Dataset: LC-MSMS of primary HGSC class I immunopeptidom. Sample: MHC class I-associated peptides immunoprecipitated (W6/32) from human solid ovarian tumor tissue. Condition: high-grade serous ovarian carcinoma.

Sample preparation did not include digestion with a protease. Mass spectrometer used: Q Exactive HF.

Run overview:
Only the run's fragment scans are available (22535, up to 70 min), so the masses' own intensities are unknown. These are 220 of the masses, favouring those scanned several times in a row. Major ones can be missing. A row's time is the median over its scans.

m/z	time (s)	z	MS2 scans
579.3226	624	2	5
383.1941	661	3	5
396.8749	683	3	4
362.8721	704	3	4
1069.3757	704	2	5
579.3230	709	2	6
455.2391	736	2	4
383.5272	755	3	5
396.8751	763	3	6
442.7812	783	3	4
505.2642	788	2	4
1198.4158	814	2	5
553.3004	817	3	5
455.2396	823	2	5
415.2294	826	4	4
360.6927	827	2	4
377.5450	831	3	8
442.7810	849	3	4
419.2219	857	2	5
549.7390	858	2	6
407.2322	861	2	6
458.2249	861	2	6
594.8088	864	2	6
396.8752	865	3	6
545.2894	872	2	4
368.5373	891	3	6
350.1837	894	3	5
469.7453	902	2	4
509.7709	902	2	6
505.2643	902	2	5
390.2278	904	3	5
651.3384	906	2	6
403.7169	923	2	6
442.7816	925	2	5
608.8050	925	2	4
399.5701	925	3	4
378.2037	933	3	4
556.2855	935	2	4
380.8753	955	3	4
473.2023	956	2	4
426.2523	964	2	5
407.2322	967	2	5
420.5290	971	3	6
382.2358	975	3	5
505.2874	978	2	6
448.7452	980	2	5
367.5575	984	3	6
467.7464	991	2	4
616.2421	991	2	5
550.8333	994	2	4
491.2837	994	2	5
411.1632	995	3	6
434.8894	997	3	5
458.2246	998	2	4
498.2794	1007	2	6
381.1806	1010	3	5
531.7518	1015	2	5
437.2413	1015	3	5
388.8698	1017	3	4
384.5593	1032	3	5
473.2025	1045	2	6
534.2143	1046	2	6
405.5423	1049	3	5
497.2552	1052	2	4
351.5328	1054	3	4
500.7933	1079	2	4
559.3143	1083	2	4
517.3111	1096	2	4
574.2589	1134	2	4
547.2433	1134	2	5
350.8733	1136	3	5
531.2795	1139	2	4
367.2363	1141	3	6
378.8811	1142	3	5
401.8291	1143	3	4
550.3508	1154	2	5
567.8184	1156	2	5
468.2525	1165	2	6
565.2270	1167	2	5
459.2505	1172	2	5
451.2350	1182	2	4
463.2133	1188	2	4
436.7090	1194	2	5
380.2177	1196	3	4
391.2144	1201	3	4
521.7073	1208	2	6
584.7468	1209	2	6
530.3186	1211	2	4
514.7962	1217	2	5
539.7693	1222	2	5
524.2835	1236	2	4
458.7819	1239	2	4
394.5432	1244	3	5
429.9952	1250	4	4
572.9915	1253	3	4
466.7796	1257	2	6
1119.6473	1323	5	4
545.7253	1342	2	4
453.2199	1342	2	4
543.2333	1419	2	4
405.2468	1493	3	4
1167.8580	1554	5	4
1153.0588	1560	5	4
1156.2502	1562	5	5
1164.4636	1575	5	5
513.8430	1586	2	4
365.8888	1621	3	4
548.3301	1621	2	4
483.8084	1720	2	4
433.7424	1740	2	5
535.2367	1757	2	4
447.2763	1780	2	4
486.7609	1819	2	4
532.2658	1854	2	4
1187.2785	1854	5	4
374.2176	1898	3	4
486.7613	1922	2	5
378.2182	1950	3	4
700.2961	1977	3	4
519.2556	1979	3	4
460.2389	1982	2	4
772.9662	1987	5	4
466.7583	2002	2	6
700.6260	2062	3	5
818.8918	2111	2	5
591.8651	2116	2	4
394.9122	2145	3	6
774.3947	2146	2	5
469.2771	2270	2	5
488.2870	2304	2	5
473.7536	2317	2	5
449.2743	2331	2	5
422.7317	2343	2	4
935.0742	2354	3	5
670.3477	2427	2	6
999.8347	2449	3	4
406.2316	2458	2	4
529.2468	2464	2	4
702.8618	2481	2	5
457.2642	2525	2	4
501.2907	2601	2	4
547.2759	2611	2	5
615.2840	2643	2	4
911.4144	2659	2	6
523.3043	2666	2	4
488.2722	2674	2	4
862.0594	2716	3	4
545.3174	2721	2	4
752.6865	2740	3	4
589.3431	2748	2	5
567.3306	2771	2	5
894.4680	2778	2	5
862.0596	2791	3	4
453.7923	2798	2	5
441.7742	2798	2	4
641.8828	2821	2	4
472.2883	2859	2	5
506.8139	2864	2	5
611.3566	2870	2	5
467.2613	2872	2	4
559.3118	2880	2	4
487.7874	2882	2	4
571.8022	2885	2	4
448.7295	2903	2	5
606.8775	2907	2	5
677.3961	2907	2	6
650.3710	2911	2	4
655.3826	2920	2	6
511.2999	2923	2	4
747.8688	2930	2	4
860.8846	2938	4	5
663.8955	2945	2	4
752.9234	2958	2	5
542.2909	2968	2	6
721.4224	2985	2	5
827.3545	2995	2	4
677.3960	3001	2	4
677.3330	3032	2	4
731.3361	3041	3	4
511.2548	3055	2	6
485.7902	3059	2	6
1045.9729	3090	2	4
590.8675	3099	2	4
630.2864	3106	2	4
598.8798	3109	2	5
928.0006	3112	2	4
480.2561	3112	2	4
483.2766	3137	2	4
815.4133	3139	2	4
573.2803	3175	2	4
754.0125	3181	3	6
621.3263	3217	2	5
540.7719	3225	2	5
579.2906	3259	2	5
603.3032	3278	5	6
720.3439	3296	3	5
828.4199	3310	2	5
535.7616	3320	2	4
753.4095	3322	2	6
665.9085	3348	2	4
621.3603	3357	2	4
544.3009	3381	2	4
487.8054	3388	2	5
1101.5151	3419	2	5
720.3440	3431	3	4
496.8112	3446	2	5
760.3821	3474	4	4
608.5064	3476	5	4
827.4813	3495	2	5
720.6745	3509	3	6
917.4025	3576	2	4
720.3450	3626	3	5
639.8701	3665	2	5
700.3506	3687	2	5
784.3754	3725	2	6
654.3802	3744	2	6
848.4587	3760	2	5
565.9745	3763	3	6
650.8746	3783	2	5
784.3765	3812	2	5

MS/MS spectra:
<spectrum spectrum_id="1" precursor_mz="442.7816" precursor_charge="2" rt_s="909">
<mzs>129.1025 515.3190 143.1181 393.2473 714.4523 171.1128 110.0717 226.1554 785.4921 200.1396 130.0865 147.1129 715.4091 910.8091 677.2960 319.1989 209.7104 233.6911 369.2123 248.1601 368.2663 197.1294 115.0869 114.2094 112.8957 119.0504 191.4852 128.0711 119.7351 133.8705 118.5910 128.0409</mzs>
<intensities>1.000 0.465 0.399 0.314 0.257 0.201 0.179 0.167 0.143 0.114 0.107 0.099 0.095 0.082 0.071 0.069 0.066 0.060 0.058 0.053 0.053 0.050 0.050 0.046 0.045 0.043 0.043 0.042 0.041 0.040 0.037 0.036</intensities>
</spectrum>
Peak assignments: 147.1129 is y(1) | 248.1601 is y(2) | 319.1989 is y(3) | 515.3190 is y(5) | 714.4523 is y(7) | 785.4921 is y(8) | 393.2473 is y(8)++ | 171.1128 is b(2) | 129.1025 is y(1)-H2O | 130.0865 is y(1)-NH3 | 143.1181 is a(2) | 197.1294 is int PV | 200.1396 is int AK | 226.1554 is int KP | 369.2123 is int PVAT
Proposed peptide: VAAKPVATK - 99%
Source protein: Collagen alpha-3(VI) chain (COL6A3, P12111)

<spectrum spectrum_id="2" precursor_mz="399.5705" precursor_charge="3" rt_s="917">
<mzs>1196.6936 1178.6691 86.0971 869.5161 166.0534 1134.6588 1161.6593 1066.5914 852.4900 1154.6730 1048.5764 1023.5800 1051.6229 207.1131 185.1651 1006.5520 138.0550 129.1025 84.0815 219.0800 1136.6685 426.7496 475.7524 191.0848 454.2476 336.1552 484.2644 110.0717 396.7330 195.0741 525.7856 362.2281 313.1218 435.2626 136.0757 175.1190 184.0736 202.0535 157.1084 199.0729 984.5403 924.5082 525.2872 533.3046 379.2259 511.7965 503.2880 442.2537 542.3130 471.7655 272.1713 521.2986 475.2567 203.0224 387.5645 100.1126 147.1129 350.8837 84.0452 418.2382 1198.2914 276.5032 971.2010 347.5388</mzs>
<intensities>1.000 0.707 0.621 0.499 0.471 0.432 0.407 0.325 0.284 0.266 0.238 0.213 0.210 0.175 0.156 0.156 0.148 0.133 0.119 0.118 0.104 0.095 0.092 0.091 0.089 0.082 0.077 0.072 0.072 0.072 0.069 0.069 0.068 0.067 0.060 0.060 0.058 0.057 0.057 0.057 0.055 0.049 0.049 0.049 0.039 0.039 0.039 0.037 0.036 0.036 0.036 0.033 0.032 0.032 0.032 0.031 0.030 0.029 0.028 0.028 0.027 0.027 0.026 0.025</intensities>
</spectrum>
Peak assignments: 175.1190 is y(1) | 272.1713 is y(2) | 869.5161 is y(6) | 435.2626 is y(6)++ | 984.5403 is y(7) | 542.3130 is y(8)++ | 511.7965 is b(8)++ | 157.1084 is y(1)-H2O | 362.2281 is y(5)-NH3++ | 852.4900 is y(6)-NH3 | 426.7496 is y(6)-NH3++ | 484.2644 is y(7)-NH3++ | 1066.5914 is y(8)-NH3 | 533.3046 is y(8)-H2O++ | 503.2880 is b(8)-NH3++ | 185.1651 is a(2) | 1196.6936 is prec | 442.2537 is int ERR | 84.0452 is Imm-E-H2O | 86.0971 is Imm-L/I
Proposed peptide: IVDERRRPR - 99%
Source protein: E3 ubiquitin-protein ligase RNF4 (RNF4, P78317)

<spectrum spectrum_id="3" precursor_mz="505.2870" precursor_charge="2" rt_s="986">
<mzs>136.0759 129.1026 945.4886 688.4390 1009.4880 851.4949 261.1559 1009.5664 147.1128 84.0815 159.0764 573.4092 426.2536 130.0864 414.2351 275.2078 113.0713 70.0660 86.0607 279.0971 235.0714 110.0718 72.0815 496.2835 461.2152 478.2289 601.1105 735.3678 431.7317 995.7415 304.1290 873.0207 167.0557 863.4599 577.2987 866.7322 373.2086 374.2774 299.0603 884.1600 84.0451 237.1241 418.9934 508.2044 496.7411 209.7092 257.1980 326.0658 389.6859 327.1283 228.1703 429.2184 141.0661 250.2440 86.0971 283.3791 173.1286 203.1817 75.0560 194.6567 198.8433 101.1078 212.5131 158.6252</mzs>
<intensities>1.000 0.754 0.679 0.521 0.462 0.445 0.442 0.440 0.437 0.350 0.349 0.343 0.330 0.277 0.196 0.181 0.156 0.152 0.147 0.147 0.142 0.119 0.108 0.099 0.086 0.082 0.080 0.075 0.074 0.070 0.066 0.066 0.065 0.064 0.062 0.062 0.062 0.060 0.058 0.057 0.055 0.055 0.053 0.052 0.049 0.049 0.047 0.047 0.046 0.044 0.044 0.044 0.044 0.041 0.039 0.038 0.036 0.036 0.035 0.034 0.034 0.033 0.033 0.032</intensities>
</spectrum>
Peak assignments: 147.1128 is y(1) | 275.2078 is y(2) | 374.2774 is y(3) | 573.4092 is y(5) | 688.4390 is y(6) | 851.4949 is y(7) | 426.2536 is y(7)++ | 159.0764 is b(2) | 508.2044 is b(5) | 735.3678 is b(7) | 863.4599 is b(8) | 129.1026 is y(1)-H2O | 130.0864 is y(1)-NH3 | 257.1980 is y(2)-H2O | 141.0661 is b(2)-H2O | 304.1290 is b(3)-H2O | 496.2835 is prec-H2O++ | 1009.5664 is prec | 228.1703 is int KV | 279.0971 is int YD | 414.2351 is int DAKV | 478.2289 is int YDAK | 72.0815 is Imm-V | 84.0815 is Imm-K-NH3 | 101.1078 is Imm-K | 136.0759 is Imm-Y
Proposed peptide: GTYDAKVKK - 99%
Source protein: Tubulin polymerization-promoting protein family member 3 (TPPP3, Q9BW30)

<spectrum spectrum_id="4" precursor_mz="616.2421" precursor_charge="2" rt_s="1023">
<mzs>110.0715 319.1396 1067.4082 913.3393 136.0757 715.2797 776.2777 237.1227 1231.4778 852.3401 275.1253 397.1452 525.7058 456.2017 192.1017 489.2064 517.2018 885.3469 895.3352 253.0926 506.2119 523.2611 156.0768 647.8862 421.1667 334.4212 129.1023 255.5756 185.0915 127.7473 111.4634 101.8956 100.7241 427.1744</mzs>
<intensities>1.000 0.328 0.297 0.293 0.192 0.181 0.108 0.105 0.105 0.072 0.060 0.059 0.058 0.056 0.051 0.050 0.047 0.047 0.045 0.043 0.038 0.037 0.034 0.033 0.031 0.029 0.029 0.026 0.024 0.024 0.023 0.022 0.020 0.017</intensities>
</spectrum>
Peak assignments: 319.1396 is y(2) | 456.2017 is y(3) | 715.2797 is y(6) | 852.3401 is y(7) | 517.2018 is b(4) | 776.2777 is b(7) | 913.3393 is b(8) | 525.7058 is b(9)++ | 895.3352 is b(8)-H2O | 237.1227 is a(2) | 489.2064 is a(4) | 885.3469 is a(8) | 1231.4778 is prec | 253.0926 is int DH | 275.1253 is int HH | 397.1452 is int DHGS | 110.0715 is Imm-H | 136.0757 is Imm-Y
Proposed peptide: YTDHGSDHHY - 99%
Source protein: RNA-binding protein 7 (RBM7, Q9Y580)

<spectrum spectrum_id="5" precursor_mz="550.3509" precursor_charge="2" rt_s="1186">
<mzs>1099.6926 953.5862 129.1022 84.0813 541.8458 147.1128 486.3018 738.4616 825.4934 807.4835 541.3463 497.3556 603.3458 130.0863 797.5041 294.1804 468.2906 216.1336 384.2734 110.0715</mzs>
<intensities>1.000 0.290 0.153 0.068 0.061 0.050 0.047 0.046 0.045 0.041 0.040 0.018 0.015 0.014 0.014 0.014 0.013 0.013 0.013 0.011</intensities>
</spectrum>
Peak assignments: 147.1128 is y(1) | 603.3458 is y(6) | 384.2734 is b(3) | 497.3556 is b(4) | 738.4616 is b(7) | 825.4934 is b(8) | 953.5862 is b(9) | 129.1022 is y(1)-H2O | 130.0863 is y(1)-NH3 | 807.4835 is b(8)-H2O | 468.2906 is b(9)-H2O++ | 797.5041 is a(8) | 541.3463 is prec-H2O++ | 1099.6926 is prec | 84.0813 is Imm-K-NH3
Proposed peptide: RVKLPSGSKK - 99%
Source protein: Large ribosomal subunit protein uL2 (RPL8, P62917)

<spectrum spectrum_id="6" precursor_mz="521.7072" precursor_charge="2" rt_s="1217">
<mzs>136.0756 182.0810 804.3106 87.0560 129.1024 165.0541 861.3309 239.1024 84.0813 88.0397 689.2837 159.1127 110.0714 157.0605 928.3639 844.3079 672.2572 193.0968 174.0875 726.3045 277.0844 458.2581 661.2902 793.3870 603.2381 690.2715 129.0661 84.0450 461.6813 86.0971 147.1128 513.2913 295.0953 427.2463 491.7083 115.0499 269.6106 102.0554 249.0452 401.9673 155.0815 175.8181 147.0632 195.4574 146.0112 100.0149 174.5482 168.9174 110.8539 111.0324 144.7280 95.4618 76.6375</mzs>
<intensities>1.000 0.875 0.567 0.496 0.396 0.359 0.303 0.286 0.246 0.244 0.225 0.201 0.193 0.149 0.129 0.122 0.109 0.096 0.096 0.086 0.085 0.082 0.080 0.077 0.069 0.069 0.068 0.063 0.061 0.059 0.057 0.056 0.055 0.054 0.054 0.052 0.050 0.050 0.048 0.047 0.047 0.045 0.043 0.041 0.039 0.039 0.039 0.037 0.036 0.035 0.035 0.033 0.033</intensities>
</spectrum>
Peak assignments: 182.0810 is y(1) | 239.1024 is y(2) | 726.3045 is y(6) | 928.3639 is y(8) | 689.2837 is b(6) | 804.3106 is b(7) | 861.3309 is b(8) | 672.2572 is b(6)-NH3 | 844.3079 is b(8)-NH3 | 87.0560 is a(1) | 174.0875 is a(2) | 661.2902 is a(6) | 84.0450 is Imm-E-H2O | 88.0397 is Imm-D | 102.0554 is Imm-E | 136.0756 is Imm-Y
Proposed peptide: NSDRSEDGY - 99%
Source protein: RNA-binding protein 5 (RBM5, P52756)

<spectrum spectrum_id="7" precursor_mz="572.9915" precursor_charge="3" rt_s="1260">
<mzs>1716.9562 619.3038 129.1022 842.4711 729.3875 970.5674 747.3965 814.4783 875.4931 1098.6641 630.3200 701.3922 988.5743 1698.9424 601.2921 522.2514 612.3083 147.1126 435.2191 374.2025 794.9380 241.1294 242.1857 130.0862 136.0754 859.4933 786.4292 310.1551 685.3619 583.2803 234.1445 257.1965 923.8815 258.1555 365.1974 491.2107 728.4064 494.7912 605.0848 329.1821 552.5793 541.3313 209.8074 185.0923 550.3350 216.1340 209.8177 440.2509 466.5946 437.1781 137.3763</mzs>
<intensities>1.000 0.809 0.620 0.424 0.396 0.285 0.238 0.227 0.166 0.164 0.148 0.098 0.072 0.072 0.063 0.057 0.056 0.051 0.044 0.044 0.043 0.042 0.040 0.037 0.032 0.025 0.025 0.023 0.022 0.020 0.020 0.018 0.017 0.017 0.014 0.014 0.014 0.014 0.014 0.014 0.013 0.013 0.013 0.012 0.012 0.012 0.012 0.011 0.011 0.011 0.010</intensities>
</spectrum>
Peak assignments: 147.1126 is y(1) | 234.1445 is y(2) | 435.2191 is y(5) | 522.2514 is y(6) | 619.3038 is y(7) | 310.1551 is y(7)++ | 747.3965 is y(8) | 374.2025 is y(8)++ | 875.4931 is y(9) | 988.5743 is y(10) | 494.7912 is y(10)++ | 258.1555 is b(2) | 630.3200 is b(6) | 729.3875 is b(7) | 365.1974 is b(7)++ | 842.4711 is b(8) | 970.5674 is b(9) | 1098.6641 is b(10) | 129.1022 is y(1)-H2O | 130.0862 is y(1)-NH3 | 216.1340 is y(2)-H2O | 601.2921 is y(7)-H2O | 241.1294 is b(2)-NH3 | 612.3083 is b(6)-H2O | 701.3922 is a(7) | 814.4783 is a(8) | 1716.9562 is prec | 185.0923 is int PS | 242.1857 is int IK | 257.1965 is int KK
Proposed peptide: TRPSSTVIKKPSGGSSK - 99%
Source protein: Heterochromatin protein 1-binding protein 3 (HP1BP3, Q5SSJ5)

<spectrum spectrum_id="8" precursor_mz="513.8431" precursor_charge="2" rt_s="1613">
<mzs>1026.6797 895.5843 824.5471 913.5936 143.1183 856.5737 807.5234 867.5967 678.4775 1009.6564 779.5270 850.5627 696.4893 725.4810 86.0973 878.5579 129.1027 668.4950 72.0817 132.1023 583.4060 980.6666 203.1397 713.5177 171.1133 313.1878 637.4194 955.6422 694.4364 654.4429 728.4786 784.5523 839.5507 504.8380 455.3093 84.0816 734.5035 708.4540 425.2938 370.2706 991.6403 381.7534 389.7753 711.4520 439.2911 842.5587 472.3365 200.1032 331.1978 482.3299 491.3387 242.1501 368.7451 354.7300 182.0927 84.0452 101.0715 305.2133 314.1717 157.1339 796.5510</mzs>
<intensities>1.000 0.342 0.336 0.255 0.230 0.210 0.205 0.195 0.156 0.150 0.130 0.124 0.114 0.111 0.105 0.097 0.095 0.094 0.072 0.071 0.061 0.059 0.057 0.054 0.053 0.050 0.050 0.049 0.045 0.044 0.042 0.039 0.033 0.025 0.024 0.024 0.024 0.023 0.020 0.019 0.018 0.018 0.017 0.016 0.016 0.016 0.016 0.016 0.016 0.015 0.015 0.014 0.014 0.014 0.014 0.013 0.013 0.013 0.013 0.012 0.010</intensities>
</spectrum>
Peak assignments: 132.1023 is y(1) | 203.1397 is y(2) | 331.1978 is y(3) | 728.4786 is y(6) | 856.5737 is y(7) | 955.6422 is y(8) | 171.1133 is b(2) | 455.3093 is b(4) | 583.4060 is b(5) | 696.4893 is b(6) | 824.5471 is b(7) | 895.5843 is b(8) | 313.1878 is y(3)-H2O | 314.1717 is y(3)-NH3 | 711.4520 is y(6)-NH3 | 839.5507 is y(7)-NH3 | 678.4775 is b(6)-H2O | 807.5234 is b(7)-NH3 | 878.5579 is b(8)-NH3 | 439.2911 is b(8)-H2O++ | 143.1183 is a(2) | 668.4950 is a(6) | 796.5510 is a(7) | 504.8380 is prec-H2O++ | 1026.6797 is prec | 200.1032 is int QA | 242.1501 is int IQ | 72.0817 is Imm-V | 84.0452 is Imm-Q-NH3 | 84.0816 is Imm-K-NH3 | 86.0973 is Imm-L/I | 101.0715 is Imm-Q
Proposed peptide: AVKRKIQAL - 99%
Source protein: Tropomyosin alpha-4 chain (TPM4, P67936)

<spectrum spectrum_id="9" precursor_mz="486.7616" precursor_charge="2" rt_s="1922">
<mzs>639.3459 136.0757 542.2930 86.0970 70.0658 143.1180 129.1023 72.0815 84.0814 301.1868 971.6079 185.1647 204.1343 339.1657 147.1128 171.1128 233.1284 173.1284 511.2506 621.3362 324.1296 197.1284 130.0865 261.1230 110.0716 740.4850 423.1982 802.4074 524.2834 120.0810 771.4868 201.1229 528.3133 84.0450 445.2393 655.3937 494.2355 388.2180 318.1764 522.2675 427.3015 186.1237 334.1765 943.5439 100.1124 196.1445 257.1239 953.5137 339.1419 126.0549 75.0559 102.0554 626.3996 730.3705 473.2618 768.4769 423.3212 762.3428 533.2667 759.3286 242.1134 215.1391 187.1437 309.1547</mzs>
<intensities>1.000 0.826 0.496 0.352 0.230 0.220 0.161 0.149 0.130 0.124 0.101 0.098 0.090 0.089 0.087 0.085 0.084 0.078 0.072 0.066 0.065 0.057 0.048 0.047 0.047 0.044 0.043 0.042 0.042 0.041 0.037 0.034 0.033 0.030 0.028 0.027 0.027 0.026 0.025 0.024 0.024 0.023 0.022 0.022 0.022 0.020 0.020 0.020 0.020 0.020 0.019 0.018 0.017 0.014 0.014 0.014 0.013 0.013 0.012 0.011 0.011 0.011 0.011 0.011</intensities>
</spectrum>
Peak assignments: 147.1128 is y(1) | 204.1343 is y(2) | 301.1868 is y(3) | 388.2180 is y(4) | 445.2393 is y(5) | 542.2930 is y(6) | 639.3459 is y(7) | 802.4074 is y(8) | 171.1128 is b(2) | 334.1765 is b(3) | 129.1023 is y(1)-H2O | 130.0865 is y(1)-NH3 | 186.1237 is y(2)-H2O | 524.2834 is y(6)-H2O | 621.3362 is y(7)-H2O | 143.1180 is a(2) | 233.1284 is int YP-CO | 242.1134 is int PGS | 261.1230 is int YP | 339.1657 is int PPGS | 70.0658 is Imm-P | 84.0814 is Imm-K-NH3 | 86.0970 is Imm-L/I | 136.0757 is Imm-Y
Proposed peptide: GIYPPGSPGK - 99%
Source protein: SNARE-associated protein Snapin (SNAPIN, O95295)

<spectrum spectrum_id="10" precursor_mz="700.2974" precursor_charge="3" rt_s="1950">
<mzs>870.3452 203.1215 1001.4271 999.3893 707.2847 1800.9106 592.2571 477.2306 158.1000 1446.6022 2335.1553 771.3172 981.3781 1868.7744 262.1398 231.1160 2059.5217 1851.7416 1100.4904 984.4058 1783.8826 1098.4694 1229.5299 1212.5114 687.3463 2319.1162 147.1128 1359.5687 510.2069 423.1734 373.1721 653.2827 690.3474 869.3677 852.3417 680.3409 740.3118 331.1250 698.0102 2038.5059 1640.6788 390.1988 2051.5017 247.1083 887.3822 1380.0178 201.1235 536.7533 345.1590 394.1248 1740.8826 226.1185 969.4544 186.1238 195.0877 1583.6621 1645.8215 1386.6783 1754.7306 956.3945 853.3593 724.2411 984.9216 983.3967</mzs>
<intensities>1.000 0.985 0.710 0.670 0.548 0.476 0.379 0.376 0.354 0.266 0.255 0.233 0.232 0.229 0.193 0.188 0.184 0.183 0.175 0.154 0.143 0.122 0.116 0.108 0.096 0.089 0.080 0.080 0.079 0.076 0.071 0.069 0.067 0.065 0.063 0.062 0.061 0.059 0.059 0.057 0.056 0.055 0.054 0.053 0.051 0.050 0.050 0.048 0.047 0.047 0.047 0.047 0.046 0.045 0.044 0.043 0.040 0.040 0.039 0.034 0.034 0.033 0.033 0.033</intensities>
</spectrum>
Peak assignments: 147.1128 is y(1) | 262.1398 is y(2) | 390.1988 is y(3) | 477.2306 is y(4) | 592.2571 is y(5) | 707.2847 is y(6) | 870.3452 is y(7) | 999.3893 is y(8) | 1212.5114 is y(10) | 1359.5687 is y(11) | 1446.6022 is y(12) | 1583.6621 is y(13) | 1640.6788 is y(14) | 1754.7306 is y(15) | 1868.7744 is y(16) | 231.1160 is b(2) | 345.1590 is b(3) | 653.2827 is b(6) | 740.3118 is b(7) | 887.3822 is b(8) | 1001.4271 is b(9) | 1100.4904 is b(10) | 1229.5299 is b(11) | 373.1721 is y(3)-NH3 | 852.3417 is y(7)-H2O | 981.3781 is y(8)-H2O | 1851.7416 is y(16)-NH3 | 869.3677 is b(8)-H2O | 203.1215 is a(2) | 195.0877 is int GH | 331.1250 is int DSQ | 394.1248 is int YDD | 423.1734 is int NNGH
Proposed peptide: MVNNGHSFNVEYDDSQDK - 99%
Source protein: Carbonic anhydrase 2 (CA2, P00921, Bos taurus), a common contaminant

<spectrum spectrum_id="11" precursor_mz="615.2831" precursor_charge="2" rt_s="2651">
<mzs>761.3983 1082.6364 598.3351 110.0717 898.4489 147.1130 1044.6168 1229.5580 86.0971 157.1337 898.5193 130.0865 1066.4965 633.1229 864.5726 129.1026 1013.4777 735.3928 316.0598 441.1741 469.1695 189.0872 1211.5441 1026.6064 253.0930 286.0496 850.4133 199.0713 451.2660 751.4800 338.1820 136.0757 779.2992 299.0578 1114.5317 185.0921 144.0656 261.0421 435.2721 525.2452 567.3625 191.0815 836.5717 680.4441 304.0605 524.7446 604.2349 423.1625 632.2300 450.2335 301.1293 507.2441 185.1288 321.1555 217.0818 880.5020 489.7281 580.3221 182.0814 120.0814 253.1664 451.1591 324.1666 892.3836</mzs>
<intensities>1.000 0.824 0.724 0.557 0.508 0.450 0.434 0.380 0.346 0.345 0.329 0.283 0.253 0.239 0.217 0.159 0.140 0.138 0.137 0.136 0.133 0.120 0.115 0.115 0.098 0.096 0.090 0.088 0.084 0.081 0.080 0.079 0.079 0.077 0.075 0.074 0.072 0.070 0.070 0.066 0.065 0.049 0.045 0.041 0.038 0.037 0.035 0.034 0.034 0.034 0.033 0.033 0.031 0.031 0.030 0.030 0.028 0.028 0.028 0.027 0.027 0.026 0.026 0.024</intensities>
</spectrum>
Peak assignments: 182.0814 is y(1) | 338.1820 is y(2) | 451.2660 is y(3) | 598.3351 is y(4) | 761.3983 is y(5) | 898.4489 is y(6) | 1013.4777 is y(7) | 507.2441 is y(7)++ | 1114.5317 is y(8) | 217.0818 is b(2) | 469.1695 is b(4) | 632.2300 is b(5) | 779.2992 is b(6) | 892.3836 is b(7) | 524.7446 is b(8)++ | 321.1555 is y(2)-NH3 | 580.3221 is y(4)-H2O | 199.0713 is b(2)-H2O | 451.1591 is b(4)-H2O | 189.0872 is a(2) | 441.1741 is a(4) | 604.2349 is a(5) | 1229.5580 is prec | 253.0930 is int DH | 301.1293 is int HY | 86.0971 is Imm-L/I | 110.0717 is Imm-H | 120.0814 is Imm-F | 136.0757 is Imm-Y
Proposed peptide: DTDHYFLRY - 99%
Source protein: GPI-anchor transamidase component PIGT (PIGT, Q969N2)

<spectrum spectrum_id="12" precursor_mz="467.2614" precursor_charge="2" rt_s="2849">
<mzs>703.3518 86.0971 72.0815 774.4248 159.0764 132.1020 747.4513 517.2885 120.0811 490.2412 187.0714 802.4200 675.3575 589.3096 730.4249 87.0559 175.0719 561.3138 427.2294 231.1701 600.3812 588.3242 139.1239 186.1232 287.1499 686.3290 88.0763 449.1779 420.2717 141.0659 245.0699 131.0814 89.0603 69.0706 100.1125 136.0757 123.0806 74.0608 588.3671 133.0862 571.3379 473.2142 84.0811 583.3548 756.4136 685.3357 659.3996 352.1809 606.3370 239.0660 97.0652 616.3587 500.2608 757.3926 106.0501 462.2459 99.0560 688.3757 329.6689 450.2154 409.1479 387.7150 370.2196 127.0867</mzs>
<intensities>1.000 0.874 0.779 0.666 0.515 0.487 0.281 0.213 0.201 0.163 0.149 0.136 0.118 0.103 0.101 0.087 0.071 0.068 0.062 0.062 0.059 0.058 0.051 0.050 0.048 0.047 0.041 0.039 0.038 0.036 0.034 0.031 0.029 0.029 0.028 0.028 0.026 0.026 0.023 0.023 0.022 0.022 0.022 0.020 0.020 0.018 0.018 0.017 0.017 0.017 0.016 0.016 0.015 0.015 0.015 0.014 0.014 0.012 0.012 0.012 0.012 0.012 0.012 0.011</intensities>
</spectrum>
Peak assignments: 132.1020 is y(1) | 231.1701 is y(2) | 600.3812 is y(5) | 747.4513 is y(6) | 187.0714 is b(2) | 490.2412 is b(4) | 589.3096 is b(5) | 703.3518 is b(6) | 352.1809 is b(6)++ | 802.4200 is b(7) | 583.3548 is y(5)-NH3 | 730.4249 is y(6)-NH3 | 473.2142 is b(4)-NH3 | 685.3357 is b(6)-H2O | 686.3290 is b(6)-NH3 | 159.0764 is a(2) | 462.2459 is a(4) | 561.3138 is a(5) | 675.3575 is a(6) | 774.4248 is a(7) | 370.2196 is int RVN | 517.2885 is int FRVN | 72.0815 is Imm-V | 86.0971 is Imm-L/I | 87.0559 is Imm-N | 120.0811 is Imm-F
Proposed peptide: DAFRVNVI - 99%
Source protein: AP-2 complex subunit mu (AP2M1, Q96CW1)

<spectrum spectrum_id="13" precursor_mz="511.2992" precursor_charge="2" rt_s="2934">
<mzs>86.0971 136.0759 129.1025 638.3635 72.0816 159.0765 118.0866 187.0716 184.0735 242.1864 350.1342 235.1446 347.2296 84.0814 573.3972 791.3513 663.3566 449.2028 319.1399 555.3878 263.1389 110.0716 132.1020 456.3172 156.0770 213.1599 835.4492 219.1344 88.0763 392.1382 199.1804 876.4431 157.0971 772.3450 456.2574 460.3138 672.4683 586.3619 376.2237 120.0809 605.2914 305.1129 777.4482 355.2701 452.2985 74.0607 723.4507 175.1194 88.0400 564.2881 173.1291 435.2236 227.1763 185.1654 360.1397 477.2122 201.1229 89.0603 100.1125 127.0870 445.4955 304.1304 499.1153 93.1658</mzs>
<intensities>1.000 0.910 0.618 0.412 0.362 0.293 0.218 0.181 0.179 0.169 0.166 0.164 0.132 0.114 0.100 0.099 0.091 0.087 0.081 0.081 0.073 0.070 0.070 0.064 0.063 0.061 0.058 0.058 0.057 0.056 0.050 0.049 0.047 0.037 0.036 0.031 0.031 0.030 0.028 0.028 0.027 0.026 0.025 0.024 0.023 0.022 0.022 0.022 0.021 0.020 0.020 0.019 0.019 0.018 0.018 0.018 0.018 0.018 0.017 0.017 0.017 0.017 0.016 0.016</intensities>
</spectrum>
Peak assignments: 118.0866 is y(1) | 219.1344 is y(2) | 347.2296 is y(3) | 460.3138 is y(4) | 573.3972 is y(5) | 672.4683 is y(6) | 187.0716 is b(2) | 350.1342 is b(3) | 449.2028 is b(4) | 201.1229 is y(2)-H2O | 555.3878 is y(5)-H2O | 88.0400 is a(1) | 159.0765 is a(2) | 185.1654 is int VI-CO | 199.1804 is int IL-CO | 213.1599 is int VI | 227.1763 is int IL | 235.1446 is int YV-CO | 242.1864 is int LK | 263.1389 is int YV | 355.2701 is int ILK | 376.2237 is int YVI | 456.3172 is int ILKT | 72.0816 is Imm-V | 74.0607 is Imm-T | 84.0814 is Imm-K-NH3 | 86.0971 is Imm-L/I | 136.0759 is Imm-Y
Proposed peptide: DAYVILKTV - 99%
Source protein: Gelsolin (GSN, P06396)

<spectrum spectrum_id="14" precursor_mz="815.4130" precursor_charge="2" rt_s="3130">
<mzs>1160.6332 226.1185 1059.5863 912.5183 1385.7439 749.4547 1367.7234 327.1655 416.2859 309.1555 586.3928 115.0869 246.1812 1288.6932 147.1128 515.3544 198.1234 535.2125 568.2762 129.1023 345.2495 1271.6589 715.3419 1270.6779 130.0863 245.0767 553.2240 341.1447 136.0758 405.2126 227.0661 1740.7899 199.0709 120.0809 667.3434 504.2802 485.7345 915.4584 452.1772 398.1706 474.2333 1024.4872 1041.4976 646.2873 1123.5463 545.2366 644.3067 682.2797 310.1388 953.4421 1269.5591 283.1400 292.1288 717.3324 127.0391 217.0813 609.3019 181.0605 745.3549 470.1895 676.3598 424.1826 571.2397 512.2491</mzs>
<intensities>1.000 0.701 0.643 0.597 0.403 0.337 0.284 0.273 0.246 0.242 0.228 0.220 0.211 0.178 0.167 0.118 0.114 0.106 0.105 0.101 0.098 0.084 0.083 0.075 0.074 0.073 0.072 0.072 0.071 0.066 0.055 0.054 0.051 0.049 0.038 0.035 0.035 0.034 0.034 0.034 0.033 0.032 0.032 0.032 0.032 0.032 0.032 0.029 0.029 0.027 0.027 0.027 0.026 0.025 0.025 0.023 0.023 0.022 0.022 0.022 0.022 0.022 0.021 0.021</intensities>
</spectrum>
Peak assignments: 147.1128 is y(1) | 246.1812 is y(2) | 345.2495 is y(3) | 416.2859 is y(4) | 515.3544 is y(5) | 586.3928 is y(6) | 749.4547 is y(7) | 912.5183 is y(8) | 1059.5863 is y(9) | 1160.6332 is y(10) | 1288.6932 is y(11) | 1385.7439 is y(12) | 245.0767 is b(2) | 470.1895 is b(4) | 571.2397 is b(5) | 129.1023 is y(1)-H2O | 130.0863 is y(1)-NH3 | 1270.6779 is y(11)-H2O | 1271.6589 is y(11)-NH3 | 1367.7234 is y(12)-H2O | 227.0661 is b(2)-H2O | 452.1772 is b(4)-H2O | 553.2240 is b(5)-H2O | 217.0813 is a(2) | 198.1234 is int PQ-CO | 226.1185 is int PQ | 309.1555 is int PQT-H2O | 327.1655 is int PQT | 341.1447 is int DPQ | 398.1706 is int YYA | 405.2126 is int YAVA | 474.2333 is int PQTF | 545.2366 is int FYYA | 120.0809 is Imm-F | 136.0758 is Imm-Y
Proposed peptide: EDPQTFYYAVAVVK - 99%
Source protein: Serotransferrin (TF, P02787)

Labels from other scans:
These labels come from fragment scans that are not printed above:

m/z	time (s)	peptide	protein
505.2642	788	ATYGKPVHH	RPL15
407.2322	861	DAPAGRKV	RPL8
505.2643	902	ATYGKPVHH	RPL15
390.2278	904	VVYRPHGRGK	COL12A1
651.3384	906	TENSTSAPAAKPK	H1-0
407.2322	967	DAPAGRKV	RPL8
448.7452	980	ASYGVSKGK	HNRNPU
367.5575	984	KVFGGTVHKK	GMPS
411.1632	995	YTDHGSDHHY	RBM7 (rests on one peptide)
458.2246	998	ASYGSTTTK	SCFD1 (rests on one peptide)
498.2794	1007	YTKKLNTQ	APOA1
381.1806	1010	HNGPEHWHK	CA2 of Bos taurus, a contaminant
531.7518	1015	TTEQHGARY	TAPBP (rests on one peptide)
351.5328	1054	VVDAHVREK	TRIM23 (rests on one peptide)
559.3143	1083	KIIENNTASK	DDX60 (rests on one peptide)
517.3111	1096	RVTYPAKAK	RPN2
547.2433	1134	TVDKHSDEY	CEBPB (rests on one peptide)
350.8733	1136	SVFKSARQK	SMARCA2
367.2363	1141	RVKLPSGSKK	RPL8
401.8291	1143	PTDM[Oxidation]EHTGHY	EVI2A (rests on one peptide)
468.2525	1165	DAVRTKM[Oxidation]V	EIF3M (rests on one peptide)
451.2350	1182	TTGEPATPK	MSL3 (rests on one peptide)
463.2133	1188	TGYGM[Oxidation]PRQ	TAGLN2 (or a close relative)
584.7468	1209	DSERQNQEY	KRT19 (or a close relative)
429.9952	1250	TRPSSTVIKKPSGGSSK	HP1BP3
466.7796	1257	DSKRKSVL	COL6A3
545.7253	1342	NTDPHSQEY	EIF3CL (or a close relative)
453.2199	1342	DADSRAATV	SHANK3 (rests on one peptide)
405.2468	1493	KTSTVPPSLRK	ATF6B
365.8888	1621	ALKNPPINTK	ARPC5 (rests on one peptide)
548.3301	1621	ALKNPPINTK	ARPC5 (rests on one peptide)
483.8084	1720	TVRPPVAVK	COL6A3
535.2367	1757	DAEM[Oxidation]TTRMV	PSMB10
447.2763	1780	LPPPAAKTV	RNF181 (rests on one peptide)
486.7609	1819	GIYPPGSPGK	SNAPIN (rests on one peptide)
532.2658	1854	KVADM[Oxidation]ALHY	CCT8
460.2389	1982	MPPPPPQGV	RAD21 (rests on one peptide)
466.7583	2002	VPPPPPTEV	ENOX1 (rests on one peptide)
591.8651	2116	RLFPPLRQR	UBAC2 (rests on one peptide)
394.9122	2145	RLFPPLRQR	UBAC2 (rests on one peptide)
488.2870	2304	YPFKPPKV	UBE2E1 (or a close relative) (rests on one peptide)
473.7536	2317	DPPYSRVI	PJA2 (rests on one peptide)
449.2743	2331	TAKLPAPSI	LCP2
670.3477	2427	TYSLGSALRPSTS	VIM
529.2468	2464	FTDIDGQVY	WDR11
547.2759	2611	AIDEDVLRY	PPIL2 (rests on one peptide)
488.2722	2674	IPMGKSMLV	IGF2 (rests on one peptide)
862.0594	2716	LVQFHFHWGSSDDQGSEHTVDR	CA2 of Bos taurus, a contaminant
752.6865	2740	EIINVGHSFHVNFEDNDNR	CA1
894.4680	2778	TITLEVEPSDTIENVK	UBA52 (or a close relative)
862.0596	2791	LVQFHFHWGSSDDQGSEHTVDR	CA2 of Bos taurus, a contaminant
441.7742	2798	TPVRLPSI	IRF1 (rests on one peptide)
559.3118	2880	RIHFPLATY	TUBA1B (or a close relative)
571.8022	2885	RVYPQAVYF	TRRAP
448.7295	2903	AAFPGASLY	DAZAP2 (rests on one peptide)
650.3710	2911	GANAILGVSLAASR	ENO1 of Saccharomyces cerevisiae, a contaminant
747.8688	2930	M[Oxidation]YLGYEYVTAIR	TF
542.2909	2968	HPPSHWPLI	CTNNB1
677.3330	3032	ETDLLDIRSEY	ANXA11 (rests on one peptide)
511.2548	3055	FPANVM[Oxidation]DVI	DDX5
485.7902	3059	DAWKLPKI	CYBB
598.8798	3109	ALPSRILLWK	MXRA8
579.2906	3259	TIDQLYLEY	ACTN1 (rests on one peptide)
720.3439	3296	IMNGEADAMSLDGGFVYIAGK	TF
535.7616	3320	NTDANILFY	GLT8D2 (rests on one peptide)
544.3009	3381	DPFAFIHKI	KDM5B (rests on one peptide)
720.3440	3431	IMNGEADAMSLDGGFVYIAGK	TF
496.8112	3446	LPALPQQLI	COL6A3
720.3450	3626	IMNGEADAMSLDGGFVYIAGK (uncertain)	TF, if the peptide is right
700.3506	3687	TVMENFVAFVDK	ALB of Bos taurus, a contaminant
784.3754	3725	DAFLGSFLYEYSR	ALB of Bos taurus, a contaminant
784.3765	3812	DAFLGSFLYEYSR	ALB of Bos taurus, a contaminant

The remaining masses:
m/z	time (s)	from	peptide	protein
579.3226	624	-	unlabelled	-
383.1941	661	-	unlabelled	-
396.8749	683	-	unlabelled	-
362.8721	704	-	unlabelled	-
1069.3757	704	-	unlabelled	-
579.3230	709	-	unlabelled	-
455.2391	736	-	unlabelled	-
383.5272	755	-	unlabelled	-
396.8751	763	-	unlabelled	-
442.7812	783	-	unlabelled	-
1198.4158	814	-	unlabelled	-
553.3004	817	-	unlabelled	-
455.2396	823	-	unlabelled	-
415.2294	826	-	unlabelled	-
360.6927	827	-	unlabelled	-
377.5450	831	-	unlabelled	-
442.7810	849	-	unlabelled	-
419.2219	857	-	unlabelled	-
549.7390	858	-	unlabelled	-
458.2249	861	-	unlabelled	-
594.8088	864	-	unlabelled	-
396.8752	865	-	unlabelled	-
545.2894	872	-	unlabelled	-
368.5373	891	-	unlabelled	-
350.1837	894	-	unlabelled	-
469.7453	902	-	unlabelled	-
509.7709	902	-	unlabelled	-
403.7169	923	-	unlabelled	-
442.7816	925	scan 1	VAAKPVATK	COL6A3
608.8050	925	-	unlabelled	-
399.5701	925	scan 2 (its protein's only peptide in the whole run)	IVDERRRPR	RNF4 (rests on one peptide)
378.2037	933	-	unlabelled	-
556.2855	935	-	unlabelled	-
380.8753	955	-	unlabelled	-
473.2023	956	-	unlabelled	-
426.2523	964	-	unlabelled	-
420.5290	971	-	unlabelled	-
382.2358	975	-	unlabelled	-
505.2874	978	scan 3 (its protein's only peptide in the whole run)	GTYDAKVKK	TPPP3 (rests on one peptide)
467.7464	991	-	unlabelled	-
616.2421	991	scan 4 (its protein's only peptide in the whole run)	YTDHGSDHHY	RBM7 (rests on one peptide)
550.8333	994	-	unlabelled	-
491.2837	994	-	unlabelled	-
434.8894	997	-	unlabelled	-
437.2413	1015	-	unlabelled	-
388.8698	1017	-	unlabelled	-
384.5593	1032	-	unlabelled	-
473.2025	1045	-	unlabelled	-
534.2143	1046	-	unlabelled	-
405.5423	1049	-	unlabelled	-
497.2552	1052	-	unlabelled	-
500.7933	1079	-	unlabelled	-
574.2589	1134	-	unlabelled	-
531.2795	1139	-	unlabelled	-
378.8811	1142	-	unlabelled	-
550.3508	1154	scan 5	RVKLPSGSKK	RPL8
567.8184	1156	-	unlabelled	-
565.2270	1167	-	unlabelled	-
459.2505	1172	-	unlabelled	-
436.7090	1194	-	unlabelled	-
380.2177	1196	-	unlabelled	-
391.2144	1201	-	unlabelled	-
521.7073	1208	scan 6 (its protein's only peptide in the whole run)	NSDRSEDGY	RBM5 (rests on one peptide)
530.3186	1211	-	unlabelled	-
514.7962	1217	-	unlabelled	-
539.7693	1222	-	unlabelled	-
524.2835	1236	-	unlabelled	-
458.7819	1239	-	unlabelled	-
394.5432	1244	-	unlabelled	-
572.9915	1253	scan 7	TRPSSTVIKKPSGGSSK	HP1BP3
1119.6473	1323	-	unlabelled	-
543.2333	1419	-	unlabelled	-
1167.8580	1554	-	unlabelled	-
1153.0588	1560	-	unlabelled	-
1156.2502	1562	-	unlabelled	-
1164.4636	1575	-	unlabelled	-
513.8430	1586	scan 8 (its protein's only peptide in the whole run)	AVKRKIQAL	TPM4 (rests on one peptide)
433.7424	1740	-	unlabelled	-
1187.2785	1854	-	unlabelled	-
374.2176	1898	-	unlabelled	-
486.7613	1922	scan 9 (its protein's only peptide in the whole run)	GIYPPGSPGK	SNAPIN (rests on one peptide)
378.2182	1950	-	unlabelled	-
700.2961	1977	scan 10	MVNNGHSFNVEYDDSQDK	CA2 of Bos taurus, a contaminant
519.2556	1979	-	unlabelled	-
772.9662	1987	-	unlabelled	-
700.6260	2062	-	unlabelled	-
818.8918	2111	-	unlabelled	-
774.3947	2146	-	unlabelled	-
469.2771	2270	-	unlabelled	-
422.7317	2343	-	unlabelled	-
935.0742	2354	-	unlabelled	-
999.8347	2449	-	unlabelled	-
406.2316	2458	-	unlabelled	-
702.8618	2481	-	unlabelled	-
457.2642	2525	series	probably an ethoxylated polymer, one of a series with steps of C2H4O	-
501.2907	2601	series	probably an ethoxylated polymer, one of a series with steps of C2H4O	-
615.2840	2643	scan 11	DTDHYFLRY	PIGT
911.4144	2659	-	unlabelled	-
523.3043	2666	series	probably an ethoxylated polymer, one of a series with steps of C2H4O	-
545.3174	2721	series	probably an ethoxylated polymer, one of a series with steps of C2H4O	-
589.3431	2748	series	probably an ethoxylated polymer, one of a series with steps of C2H4O	-
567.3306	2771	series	probably an ethoxylated polymer, one of a series with steps of C2H4O	-
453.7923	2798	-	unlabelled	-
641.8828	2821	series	probably an ethoxylated polymer, one of a series with steps of C2H4O	-
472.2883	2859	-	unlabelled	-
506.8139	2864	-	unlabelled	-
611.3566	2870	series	probably an ethoxylated polymer, one of a series with steps of C2H4O	-
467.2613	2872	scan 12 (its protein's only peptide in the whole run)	DAFRVNVI	AP2M1 (rests on one peptide)
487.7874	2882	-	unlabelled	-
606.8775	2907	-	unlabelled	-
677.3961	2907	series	probably an ethoxylated polymer, one of a series with steps of C2H4O	-
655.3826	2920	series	probably an ethoxylated polymer, one of a series with steps of C2H4O	-
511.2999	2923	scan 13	DAYVILKTV	GSN
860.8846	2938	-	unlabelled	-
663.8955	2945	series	probably an ethoxylated polymer, one of a series with steps of C2H4O	-
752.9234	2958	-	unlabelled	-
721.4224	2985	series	probably an ethoxylated polymer, one of a series with steps of C2H4O	-
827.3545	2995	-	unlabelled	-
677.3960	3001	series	probably an ethoxylated polymer, one of a series with steps of C2H4O	-
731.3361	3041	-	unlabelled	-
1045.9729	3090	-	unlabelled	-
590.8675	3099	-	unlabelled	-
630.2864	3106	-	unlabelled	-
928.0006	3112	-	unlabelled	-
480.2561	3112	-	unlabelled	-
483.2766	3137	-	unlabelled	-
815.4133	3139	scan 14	EDPQTFYYAVAVVK	TF
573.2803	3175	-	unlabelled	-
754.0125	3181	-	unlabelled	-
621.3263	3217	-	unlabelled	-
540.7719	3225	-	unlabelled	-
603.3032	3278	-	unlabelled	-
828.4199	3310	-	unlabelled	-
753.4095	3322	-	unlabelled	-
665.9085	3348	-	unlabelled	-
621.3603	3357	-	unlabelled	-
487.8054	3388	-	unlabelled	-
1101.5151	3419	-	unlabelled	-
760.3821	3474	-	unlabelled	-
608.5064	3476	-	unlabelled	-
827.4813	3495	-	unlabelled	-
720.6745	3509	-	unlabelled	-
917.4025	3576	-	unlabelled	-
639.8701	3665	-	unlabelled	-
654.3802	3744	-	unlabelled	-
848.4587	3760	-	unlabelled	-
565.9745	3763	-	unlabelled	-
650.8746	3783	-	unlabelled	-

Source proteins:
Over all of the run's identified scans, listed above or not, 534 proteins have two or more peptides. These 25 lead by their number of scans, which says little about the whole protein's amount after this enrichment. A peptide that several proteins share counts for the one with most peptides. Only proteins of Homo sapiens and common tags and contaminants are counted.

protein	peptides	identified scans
Hemoglobin subunit alpha (HBA1, P69905)	12	190
Enolase 1 (ENO1, P00924, Saccharomyces cerevisiae), a common contaminant	30	150
Hemoglobin subunit beta (HBB, P68871)	17	139
Alcohol dehydrogenase 1 (ADH1, P00330, Saccharomyces cerevisiae), a common contaminant	21	90
Serotransferrin (TF, P02787)	16	84
Carbonic anhydrase 2 (CA2, P00921, Bos taurus), a common contaminant	19	77
Vimentin (VIM, P08670)	49	70
Histone H1.3 (H1-3, P16402)	17	40
Collagen alpha-3(VI) chain (COL6A3, P12111)	19	39
Albumin (ALB, P02769, Bos taurus), a common contaminant	17	38
Microtubule-associated protein 4 (MAP4, P27816)	21	34
Transgelin-2 (TAGLN2, P37802)	9	29
Alpha-1-antitrypsin (SERPINA1, P01009)	6	23
Fibrinogen alpha chain (FGA, P02671)	11	22
Heterochromatin protein 1-binding protein 3 (HP1BP3, Q5SSJ5)	11	22
Ubiquitin-ribosomal protein eL40 fusion protein (UBA52, P62987)	8	21
Myosin-9 (MYH9, P35579)	9	20
Carbonic anhydrase 1 (CA1, P00915)	6	20
Heterogeneous nuclear ribonucleoprotein U (HNRNPU, Q00839)	4	17
Nucleolin (NCL, P19338)	7	16
Large ribosomal subunit protein eL38 (RPL38, P63173)	6	16
Catenin beta-1 (CTNNB1, P35222)	6	16
Large ribosomal subunit protein uL2 (RPL8, P62917)	4	16
HLA class I histocompatibility antigen, A alpha chain (HLA-A, P04439)	6	15
Plectin (PLEC, Q15149)	10	14